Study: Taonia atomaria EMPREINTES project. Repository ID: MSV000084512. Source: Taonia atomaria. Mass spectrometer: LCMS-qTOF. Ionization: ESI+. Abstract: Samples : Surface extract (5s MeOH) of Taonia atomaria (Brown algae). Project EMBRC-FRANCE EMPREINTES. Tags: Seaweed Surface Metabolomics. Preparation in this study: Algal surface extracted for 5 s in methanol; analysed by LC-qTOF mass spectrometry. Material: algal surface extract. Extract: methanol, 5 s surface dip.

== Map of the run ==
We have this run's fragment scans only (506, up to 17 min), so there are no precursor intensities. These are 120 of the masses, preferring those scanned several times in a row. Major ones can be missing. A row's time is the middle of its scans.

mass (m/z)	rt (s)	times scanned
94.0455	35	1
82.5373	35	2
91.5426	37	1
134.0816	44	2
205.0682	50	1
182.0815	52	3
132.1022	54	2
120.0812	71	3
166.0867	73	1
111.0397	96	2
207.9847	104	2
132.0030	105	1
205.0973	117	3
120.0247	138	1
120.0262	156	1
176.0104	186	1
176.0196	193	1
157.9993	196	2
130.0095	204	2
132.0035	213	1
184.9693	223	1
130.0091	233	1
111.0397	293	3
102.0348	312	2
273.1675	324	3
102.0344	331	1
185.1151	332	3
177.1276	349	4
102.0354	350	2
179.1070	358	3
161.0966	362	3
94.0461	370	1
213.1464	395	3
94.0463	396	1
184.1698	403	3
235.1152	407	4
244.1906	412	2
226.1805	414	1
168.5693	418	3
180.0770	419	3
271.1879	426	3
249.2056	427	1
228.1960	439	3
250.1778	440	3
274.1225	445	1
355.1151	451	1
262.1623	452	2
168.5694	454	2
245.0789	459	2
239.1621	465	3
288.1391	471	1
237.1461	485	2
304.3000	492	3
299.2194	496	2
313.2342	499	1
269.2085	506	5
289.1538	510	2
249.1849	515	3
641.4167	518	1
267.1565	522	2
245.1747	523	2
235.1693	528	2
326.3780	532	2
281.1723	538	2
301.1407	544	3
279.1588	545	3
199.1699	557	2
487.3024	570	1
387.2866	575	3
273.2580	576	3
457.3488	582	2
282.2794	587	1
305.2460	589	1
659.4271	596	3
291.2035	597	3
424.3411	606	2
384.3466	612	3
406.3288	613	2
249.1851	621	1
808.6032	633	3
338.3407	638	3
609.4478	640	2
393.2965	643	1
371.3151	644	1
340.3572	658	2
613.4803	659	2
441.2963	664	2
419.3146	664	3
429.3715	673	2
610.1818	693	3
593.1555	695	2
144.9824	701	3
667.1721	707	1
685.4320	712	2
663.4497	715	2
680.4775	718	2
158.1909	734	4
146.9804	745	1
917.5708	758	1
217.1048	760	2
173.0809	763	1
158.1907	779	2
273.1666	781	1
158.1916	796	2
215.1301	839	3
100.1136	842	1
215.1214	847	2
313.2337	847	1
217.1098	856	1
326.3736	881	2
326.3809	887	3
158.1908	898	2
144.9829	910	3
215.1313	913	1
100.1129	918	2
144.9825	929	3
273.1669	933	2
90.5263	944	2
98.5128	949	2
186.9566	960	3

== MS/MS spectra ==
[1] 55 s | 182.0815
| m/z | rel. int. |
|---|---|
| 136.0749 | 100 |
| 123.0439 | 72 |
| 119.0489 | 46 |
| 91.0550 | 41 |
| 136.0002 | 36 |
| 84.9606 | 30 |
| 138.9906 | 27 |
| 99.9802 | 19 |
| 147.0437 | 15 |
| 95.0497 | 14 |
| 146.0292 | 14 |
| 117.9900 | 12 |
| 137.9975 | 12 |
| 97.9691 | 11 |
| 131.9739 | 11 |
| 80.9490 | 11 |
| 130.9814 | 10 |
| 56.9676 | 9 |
C9H12NO3+; most likely C9H11NO3 as [M+H]+. No structure assigned.
Peaks:
147.0437 C9H7O2+ loss of H2O + NH3
136.0749 C8H10NO+ loss of CH2O2
123.0439 C7H7O2+ loss of C2H5NO
119.0489 C8H7O+ loss of CH5NO2
95.0497 C6H7O+ loss of C3H5NO2
91.0550 C7H7+ loss of C2H5NO3
Possible structures for C9H11NO3 [M+H]+ (probability):
Tyrosine, NC(Cc1ccc(O)cc1)C(=O)O (26%)
o-Tyrosine, NC(Cc1ccccc1O)C(=O)O (5%)
3-Hydroxyphenylalanine, NC(Cc1cccc(O)c1)C(=O)O (3%)
none of these (66%)

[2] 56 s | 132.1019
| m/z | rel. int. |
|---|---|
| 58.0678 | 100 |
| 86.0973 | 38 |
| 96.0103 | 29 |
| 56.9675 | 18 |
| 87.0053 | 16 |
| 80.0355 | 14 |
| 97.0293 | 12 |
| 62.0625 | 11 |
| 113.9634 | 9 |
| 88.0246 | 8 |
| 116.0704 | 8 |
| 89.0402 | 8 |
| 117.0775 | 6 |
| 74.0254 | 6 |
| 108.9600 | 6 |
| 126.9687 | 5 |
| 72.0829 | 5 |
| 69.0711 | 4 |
C6H14NO2+; most likely C6H13NO2 as [M+H]+. No structure assigned. Much of the strong signal is not assigned to this ion.

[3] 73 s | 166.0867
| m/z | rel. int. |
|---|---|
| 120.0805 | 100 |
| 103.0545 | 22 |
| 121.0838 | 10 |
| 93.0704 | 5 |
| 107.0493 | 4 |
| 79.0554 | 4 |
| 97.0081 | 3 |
[M+H]+, C9H11NO2, C(c1ccccc1)C(N)C(=O)O, Phenylalanine [level 2]. (Carboxylic acids and derivatives).
Peaks:
120.0805 C8H10N+ loss of CH2O2
107.0493 C7H7O+ loss of C2H5NO
103.0545 C8H7+ loss of CH5NO2
93.0704 C7H9+ loss of C2H3NO2
79.0554 C6H7+ loss of C3H5NO2

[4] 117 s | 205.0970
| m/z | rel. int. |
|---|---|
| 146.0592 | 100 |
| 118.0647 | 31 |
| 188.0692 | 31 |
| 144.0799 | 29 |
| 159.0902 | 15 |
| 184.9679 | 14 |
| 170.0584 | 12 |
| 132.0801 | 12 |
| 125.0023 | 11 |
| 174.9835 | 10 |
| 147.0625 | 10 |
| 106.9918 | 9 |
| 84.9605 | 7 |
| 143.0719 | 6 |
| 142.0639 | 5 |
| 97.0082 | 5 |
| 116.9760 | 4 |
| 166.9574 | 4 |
C11H13N2O2+; most likely C11H12N2O2 as [M+H]+. No structure assigned. This scan alone may not settle the call.
Peaks:
146.0592 C9H8NO+ loss of C2H5NO
144.0799 C10H10N+ loss of CH3NO2
142.0639 C10H8N+ loss of CH5NO2
132.0801 C9H10N+ loss of C2H3NO2
118.0647 C8H8N+ loss of C3H5NO2
Possible structures for C11H12N2O2 [M+H]+ (probability):
Tryptophan, NC(Cc1c[nH]c2ccccc12)C(=O)O (32%)
2-(1H-indol-3-ylmethylamino)acetic acid, O=C(O)CNCc1c[nH]c2ccccc12 (3%)
none of these (65%)

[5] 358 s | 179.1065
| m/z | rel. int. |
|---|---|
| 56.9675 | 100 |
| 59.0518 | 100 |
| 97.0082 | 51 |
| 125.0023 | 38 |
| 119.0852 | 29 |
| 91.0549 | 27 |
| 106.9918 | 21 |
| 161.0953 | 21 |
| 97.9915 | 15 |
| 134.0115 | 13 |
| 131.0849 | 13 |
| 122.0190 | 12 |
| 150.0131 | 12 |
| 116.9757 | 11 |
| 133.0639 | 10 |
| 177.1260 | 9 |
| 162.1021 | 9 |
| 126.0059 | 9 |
C11H15O2+; most likely C11H14O2 as [M+H]+. No structure assigned. Much of the strong signal is not assigned to this ion.

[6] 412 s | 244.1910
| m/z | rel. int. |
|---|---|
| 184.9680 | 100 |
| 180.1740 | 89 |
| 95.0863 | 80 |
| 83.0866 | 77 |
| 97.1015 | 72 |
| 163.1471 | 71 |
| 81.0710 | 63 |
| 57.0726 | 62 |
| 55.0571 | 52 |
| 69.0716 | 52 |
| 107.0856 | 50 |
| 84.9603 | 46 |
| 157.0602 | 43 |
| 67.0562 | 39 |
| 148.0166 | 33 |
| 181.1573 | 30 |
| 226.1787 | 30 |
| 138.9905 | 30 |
C13H26NO3+; most likely C13H25NO3 as [M+H]+. No structure assigned. Much of the strong signal is not assigned to this ion.

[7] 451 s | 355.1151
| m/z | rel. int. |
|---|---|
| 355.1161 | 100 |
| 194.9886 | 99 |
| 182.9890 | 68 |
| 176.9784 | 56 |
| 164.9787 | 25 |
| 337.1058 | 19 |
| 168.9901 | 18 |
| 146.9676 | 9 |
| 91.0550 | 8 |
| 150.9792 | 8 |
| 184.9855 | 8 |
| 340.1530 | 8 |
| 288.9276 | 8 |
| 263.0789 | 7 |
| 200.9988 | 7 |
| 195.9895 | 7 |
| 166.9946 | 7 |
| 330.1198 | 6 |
C18H20NaO6+; most likely C18H20O6 as [M+Na]+. No structure assigned.
Peaks:
355.1161 C18H20NaO6+ (precursor)
337.1058 C18H18NaO5+ loss of H2O
194.9886 C6H4NaO6+ loss of C12H16
182.9890 C5H4NaO6+ loss of C13H16
166.9946 C5H4NaO5+ loss of C13H16O
91.0550 C7H7+

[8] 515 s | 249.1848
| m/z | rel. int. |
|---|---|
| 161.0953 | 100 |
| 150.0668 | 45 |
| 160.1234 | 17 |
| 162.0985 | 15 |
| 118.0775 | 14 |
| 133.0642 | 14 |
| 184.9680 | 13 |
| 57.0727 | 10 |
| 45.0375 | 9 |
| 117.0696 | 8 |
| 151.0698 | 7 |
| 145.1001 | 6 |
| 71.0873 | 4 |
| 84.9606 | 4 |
C16H25O2+; most likely C16H24O2 as [M+H]+. No structure assigned.
Peaks:
161.0953 C11H13O+ loss of C5H12O
145.1001 C11H13+ loss of C5H12O2
133.0642 C9H9O+ loss of C7H16O
117.0696 C9H9+ loss of C7H16O2

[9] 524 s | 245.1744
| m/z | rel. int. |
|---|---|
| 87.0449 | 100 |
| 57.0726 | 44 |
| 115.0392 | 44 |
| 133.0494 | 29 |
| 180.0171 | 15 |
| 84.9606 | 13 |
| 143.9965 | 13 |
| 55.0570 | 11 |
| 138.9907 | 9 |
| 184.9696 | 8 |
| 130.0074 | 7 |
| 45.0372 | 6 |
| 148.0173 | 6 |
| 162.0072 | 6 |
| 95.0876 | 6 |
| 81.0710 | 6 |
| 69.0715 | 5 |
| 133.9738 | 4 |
C13H25O4+; most likely C13H24O4 as [M+H]+. No structure assigned.
Peaks:
133.0494 C5H9O4+ loss of C8H16
115.0392 C5H7O3+ loss of C8H18O
87.0449 C4H7O2+ loss of C9H18O2
81.0710 C6H9+ loss of C7H16O4

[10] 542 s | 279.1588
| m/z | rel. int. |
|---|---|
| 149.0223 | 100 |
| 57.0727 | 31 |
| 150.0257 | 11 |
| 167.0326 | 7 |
Tentatively Dibutyl phthalate, CCCCOC(=O)c1ccccc1C(=O)OCCCC or a related isomer (C16H22O4, [M+H]+). Likely class: Benzene and substituted derivatives. This scan alone may not settle the call.
Peaks:
149.0223 C8H5O3+ loss of C8H18O

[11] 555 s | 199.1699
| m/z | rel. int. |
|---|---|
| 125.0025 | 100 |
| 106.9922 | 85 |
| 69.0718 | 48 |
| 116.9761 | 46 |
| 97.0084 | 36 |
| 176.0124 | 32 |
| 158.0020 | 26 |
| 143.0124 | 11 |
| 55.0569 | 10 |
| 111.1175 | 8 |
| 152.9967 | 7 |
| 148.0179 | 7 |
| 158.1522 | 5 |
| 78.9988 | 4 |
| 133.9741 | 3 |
C12H23O2+; most likely C12H22O2 as [M+H]+. No structure assigned. Much of the strong signal is not assigned to this ion.

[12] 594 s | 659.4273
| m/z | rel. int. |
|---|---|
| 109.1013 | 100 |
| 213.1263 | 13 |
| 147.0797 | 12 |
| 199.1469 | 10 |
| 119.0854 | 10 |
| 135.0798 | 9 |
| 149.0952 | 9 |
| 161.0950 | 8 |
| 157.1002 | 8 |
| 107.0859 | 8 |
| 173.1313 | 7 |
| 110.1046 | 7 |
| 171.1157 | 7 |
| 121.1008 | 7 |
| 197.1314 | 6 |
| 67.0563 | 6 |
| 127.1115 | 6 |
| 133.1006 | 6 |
[M+H]+, C42H58O6, CC(=O)OC1CC(C)(C)C(=C=CC(C)=CC=CC(C)=CC=CC=C(C)C=CC=C(C)C(=O)CC23OC2(C)CC(O)CC3(C)C)C(C)(O)C1, Fucoxanthin [level 2]. Belongs to Lipids and lipid-like molecules / Prenol lipids.
Peaks:
213.1263 C15H17O+
199.1469 C15H19+
197.1314 C15H17+
173.1313 C13H17+
171.1157 C13H15+
161.0950 C11H13O+
157.1002 C12H13+
149.0952 C10H13O+
147.0797 C10H11O+
135.0798 C9H11O+
133.1006 C10H13+
127.1115 C8H15O+
121.1008 C9H13+
119.0854 C9H11+
109.1013 C8H13+
107.0859 C8H11+

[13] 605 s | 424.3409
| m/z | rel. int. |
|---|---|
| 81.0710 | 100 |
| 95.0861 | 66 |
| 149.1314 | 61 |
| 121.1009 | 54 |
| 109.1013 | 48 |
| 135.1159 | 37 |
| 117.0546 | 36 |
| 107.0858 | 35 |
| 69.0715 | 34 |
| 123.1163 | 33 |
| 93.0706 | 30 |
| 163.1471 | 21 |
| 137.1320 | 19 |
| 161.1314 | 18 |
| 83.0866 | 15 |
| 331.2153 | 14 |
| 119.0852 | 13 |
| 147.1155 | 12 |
C25H46NO4+; most likely C25H42O4 as [M+NH4]+. No structure assigned. Likely class: Prenol lipids.
Peaks:
163.1471 C12H19+
161.1314 C12H17+
149.1314 C11H17+
137.1320 C10H17+
135.1159 C10H15+
123.1163 C9H15+
121.1009 C9H13+
119.0852 C9H11+
117.0546 C5H9O3+
109.1013 C8H13+
107.0858 C8H11+
95.0861 C7H11+
93.0706 C7H9+
83.0866 C6H11+
81.0710 C6H9+

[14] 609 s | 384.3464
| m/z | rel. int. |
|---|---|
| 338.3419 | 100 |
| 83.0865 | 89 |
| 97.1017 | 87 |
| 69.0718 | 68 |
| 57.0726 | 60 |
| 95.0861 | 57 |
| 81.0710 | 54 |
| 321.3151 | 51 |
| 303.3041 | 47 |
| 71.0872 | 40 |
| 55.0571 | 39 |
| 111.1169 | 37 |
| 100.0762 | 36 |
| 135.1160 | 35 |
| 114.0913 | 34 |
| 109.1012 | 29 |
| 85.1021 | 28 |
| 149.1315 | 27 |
C23H46NO3+; most likely C23H45NO3 as [M+H]+. No structure assigned.
Peaks:
338.3419 C22H44NO+ loss of CH2O2
321.3151 C22H41O+ loss of CH5NO2
303.3041 C22H39+
149.1315 C11H17+
135.1160 C10H15+
114.0913 C6H12NO+
111.1169 C8H15+
109.1012 C8H13+
100.0762 C5H10NO+
97.1017 C7H13+
95.0861 C7H11+
85.1021 C6H13+
83.0865 C6H11+
81.0710 C6H9+

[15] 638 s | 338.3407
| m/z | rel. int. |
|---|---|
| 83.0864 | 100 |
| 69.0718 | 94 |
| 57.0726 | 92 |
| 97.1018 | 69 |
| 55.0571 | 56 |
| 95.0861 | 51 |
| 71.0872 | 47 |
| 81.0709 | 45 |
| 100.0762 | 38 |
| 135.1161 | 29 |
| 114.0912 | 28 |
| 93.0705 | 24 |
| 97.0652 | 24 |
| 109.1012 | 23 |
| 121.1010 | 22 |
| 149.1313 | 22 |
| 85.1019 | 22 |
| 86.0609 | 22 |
C22H44NO+; most likely C22H43NO as [M+H]+. No structure assigned. Likely class: Fatty Acyls.
Peaks:
149.1313 C11H17+
135.1161 C10H15+
121.1010 C9H13+
114.0912 C6H12NO+
109.1012 C8H13+
100.0762 C5H10NO+
97.1018 C7H13+
97.0652 C6H9O+
95.0861 C7H11+
93.0705 C7H9+
86.0609 C4H8NO+
85.1019 C6H13+
83.0864 C6H11+
81.0709 C6H9+

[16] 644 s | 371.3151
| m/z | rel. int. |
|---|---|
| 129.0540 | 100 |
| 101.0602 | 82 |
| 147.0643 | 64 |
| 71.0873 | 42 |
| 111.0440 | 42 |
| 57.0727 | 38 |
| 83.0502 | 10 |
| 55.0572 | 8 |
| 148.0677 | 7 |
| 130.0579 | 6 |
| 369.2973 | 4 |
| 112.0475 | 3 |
Level 2: Di(2-ethylhexyl) adipate | C22H42O4 | [M+H]+ | CCCCC(CC)COC(=O)CCCCC(=O)OCC(CC)CCCC. (Lipids and lipid-like molecules > Fatty Acyls).
Peaks:
147.0643 C6H11O4+
129.0540 C6H9O3+
111.0440 C6H7O2+
101.0602 C5H9O2+
83.0502 C5H7O+

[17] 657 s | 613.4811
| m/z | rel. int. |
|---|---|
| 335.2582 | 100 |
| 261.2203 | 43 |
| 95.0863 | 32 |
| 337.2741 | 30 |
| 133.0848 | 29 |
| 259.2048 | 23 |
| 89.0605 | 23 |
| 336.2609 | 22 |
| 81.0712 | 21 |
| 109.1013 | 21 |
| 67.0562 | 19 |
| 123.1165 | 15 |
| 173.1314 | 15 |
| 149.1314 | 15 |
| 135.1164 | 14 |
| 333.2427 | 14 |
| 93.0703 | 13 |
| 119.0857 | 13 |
C39H65O5+; most likely C39H64O5 as [M+H]+. No structure assigned. Likely class: Glycerolipids.
Peaks:
337.2741 C21H37O3+
335.2582 C21H35O3+
333.2427 C21H33O3+
261.2203 C18H29O+
259.2048 C18H27O+
173.1314 C13H17+
149.1314 C11H17+
135.1164 C10H15+
123.1165 C9H15+
119.0857 C9H11+
109.1013 C8H13+
95.0863 C7H11+
93.0703 C7H9+
81.0712 C6H9+

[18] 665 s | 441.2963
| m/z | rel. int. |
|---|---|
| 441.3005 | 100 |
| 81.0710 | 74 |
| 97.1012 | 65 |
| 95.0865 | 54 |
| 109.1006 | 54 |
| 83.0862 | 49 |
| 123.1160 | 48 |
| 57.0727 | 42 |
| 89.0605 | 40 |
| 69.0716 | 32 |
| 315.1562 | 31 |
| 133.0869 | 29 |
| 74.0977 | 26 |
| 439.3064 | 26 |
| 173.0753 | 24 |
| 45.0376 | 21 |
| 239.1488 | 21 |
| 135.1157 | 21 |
Tentatively Diisononyl phthalate, CC(C)CCCCCCOC(=O)c1ccccc1C(=O)OCCCCCCC(C)C or a related isomer (C26H42O4, [M+Na]+). Likely class: Benzene and substituted derivatives. This ion alone may not settle the call.
Peaks:
441.3005 C26H42NaO4+ (precursor)
315.1562 C17H24NaO4+ loss of C9H18
123.1160 C9H15+
109.1006 C8H13+
97.1012 C7H13+
95.0865 C7H11+
83.0862 C6H11+
81.0710 C6H9+

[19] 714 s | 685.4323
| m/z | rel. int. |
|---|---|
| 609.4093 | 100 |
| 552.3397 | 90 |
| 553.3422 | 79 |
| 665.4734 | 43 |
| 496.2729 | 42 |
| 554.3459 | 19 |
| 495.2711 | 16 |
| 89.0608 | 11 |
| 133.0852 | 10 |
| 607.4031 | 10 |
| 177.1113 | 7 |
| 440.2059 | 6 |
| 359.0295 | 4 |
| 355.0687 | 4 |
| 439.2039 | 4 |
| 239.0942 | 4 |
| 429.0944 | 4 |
Likely Tris(2,4-di-tert-butylphenyl)phosphate, CC(C)(C)c1ccc(OP(=O)(Oc2ccc(C(C)(C)C)cc2C(C)(C)C)Oc2ccc(C(C)(C)C)cc2C(C)(C)C)c(C(C)(C)C)c1 (C42H63O4P, [M+Na]+). This ion alone may not settle the call.

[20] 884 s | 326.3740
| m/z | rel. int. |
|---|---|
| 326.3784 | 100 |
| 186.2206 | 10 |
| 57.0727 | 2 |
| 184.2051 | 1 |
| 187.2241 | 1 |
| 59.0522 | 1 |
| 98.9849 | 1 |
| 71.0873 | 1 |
Tentatively Didecyl-dimethylammonium, CCCCCCCCCC[N+](C)(C)CCCCCCCCCC or a related isomer (C22H48N, [M]+). This scan alone may not settle the call.
Peaks:
326.3784 C22H48N+ (precursor)
186.2206 C12H28N+ loss of C10H20
184.2051 C12H26N+ loss of C10H22
Possible structures for C22H48N [M]+ (probability):
Didecyl-dimethylammonium, CCCCCCCCCC[N+](C)(C)CCCCCCCCCC (38%)
decyl-dimethyl-(8-methylnonyl)azanium, CCCCCCCCCC[N+](C)(C)CCCCCCCC(C)C (4%)
none of these (58%)

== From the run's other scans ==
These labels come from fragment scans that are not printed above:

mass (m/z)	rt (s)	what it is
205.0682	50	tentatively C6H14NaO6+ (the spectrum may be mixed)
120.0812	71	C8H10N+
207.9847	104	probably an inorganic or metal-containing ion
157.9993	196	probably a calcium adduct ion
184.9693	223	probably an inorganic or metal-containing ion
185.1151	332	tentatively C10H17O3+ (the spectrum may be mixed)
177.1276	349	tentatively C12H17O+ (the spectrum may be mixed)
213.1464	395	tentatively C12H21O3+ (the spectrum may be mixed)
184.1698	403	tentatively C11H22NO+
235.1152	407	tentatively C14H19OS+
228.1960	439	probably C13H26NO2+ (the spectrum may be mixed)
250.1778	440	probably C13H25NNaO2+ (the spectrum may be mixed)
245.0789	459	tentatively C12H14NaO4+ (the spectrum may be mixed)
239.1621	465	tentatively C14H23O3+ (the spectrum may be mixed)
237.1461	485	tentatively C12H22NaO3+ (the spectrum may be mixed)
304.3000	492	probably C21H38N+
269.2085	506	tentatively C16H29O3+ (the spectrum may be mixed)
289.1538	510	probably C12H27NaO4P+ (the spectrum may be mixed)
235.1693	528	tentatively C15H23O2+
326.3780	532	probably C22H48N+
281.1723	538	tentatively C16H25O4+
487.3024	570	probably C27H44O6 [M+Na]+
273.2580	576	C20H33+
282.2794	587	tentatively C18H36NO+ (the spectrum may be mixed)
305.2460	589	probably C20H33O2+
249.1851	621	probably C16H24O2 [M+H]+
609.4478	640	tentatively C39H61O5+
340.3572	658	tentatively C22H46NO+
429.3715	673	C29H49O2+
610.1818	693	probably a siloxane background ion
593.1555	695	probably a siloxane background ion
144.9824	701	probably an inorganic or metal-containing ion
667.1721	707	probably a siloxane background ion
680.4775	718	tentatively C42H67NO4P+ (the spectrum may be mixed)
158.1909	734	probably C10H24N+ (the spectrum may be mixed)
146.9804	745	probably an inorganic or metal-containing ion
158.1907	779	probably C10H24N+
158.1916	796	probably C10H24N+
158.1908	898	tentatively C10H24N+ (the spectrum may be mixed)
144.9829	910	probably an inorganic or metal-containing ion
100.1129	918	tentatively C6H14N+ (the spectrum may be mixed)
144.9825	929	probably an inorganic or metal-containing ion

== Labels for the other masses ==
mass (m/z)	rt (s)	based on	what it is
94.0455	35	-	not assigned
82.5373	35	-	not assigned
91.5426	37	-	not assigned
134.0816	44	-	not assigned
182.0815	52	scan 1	probably C9H11NO3 [M+H]+
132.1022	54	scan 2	probably C6H13NO2 [M+H]+ (the spectrum may be mixed)
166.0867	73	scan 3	putatively Phenylalanine, C9H11NO2 [M+H]+
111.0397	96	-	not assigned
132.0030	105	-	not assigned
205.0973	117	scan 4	probably C11H12N2O2 [M+H]+
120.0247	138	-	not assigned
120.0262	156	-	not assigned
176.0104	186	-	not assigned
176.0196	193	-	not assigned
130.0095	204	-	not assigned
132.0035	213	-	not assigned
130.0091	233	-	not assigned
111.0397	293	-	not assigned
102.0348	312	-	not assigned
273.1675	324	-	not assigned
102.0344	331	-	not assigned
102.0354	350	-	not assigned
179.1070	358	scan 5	probably C11H14O2 [M+H]+ (the spectrum may be mixed)
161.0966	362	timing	probably [M+H-H2O]+ of the molecule that gives 179.1070 (C11H14O2)
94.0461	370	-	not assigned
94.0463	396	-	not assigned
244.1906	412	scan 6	probably C13H25NO3 [M+H]+ (the spectrum may be mixed)
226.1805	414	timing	probably [M+H-H2O]+ of the molecule that gives 244.1906 (C13H25NO3)
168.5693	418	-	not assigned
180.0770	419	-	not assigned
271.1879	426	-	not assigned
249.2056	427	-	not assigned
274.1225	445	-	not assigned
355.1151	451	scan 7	probably C18H20O6 [M+Na]+
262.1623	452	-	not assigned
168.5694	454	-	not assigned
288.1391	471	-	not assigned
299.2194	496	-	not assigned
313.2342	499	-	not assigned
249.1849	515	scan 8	probably C16H24O2 [M+H]+
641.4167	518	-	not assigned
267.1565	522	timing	probably [M+Na]+ of the molecule that gives 245.1747 (C13H24O4)
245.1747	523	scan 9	probably C13H24O4 [M+H]+
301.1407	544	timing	probably [M+Na]+ of the molecule that gives 279.1588 (tentatively Dibutyl phthalate or an isomer), usually a lab contaminant
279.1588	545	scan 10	tentatively Dibutyl phthalate or an isomer, C16H22O4 [M+H]+, usually a lab contaminant
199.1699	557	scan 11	probably C12H22O2 [M+H]+ (the spectrum may be mixed)
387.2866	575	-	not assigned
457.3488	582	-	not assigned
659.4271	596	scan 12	putatively Fucoxanthin, C42H58O6 [M+H]+
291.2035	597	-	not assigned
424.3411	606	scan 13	probably C25H42O4 [M+NH4]+
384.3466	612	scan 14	probably C23H45NO3 [M+H]+
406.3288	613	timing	probably [M+Na]+ of the molecule that gives 384.3466 (C23H45NO3)
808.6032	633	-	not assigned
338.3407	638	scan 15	probably C22H43NO [M+H]+
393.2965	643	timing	probably [M+Na]+ of the molecule that gives 371.3151 (putatively Di(2-ethylhexyl) adipate), usually a lab contaminant
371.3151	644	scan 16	putatively Di(2-ethylhexyl) adipate, C22H42O4 [M+H]+, usually a lab contaminant
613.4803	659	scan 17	probably C39H64O5 [M+H]+
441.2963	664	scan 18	tentatively Diisononyl phthalate or an isomer, C26H42O4 [M+Na]+, usually a lab contaminant
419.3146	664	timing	probably [M+H]+ of the molecule that gives 441.2963 (tentatively Diisononyl phthalate or an isomer), usually a lab contaminant
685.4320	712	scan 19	likely Tris(2,4-di-tert-butylphenyl)phosphate, C42H63O4P [M+Na]+, usually a lab contaminant
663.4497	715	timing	probably [M+H]+ of the molecule that gives 685.4320 (likely Tris(2,4-di-tert-butylphenyl)phosphate), usually a lab contaminant
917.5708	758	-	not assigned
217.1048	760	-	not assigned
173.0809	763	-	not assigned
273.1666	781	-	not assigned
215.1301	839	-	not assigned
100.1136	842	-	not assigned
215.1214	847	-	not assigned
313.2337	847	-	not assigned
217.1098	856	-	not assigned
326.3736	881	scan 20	tentatively Didecyl-dimethylammonium or an isomer, C22H48N [M]+, usually a lab contaminant
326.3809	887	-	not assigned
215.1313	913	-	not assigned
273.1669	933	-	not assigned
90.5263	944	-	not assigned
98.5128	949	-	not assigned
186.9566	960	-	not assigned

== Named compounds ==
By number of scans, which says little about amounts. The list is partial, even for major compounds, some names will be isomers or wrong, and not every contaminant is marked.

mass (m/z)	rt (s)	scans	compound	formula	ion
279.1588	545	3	tentatively Dibutyl phthalate or an isomer, usually a lab contaminant	C16H22O4	[M+H]+
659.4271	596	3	putatively Fucoxanthin	C42H58O6	[M+H]+
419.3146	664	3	tentatively Diisononyl phthalate or an isomer, usually a lab contaminant	C26H42O4	probably [M+H]+
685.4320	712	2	likely Tris(2,4-di-tert-butylphenyl)phosphate, usually a lab contaminant	C42H63O4P	[M+Na]+
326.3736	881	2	tentatively Didecyl-dimethylammonium or an isomer, usually a lab contaminant	C22H48N	[M]+
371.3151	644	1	putatively Di(2-ethylhexyl) adipate, usually a lab contaminant	C22H42O4	[M+H]+
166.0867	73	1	putatively Phenylalanine	C9H11NO2	[M+H]+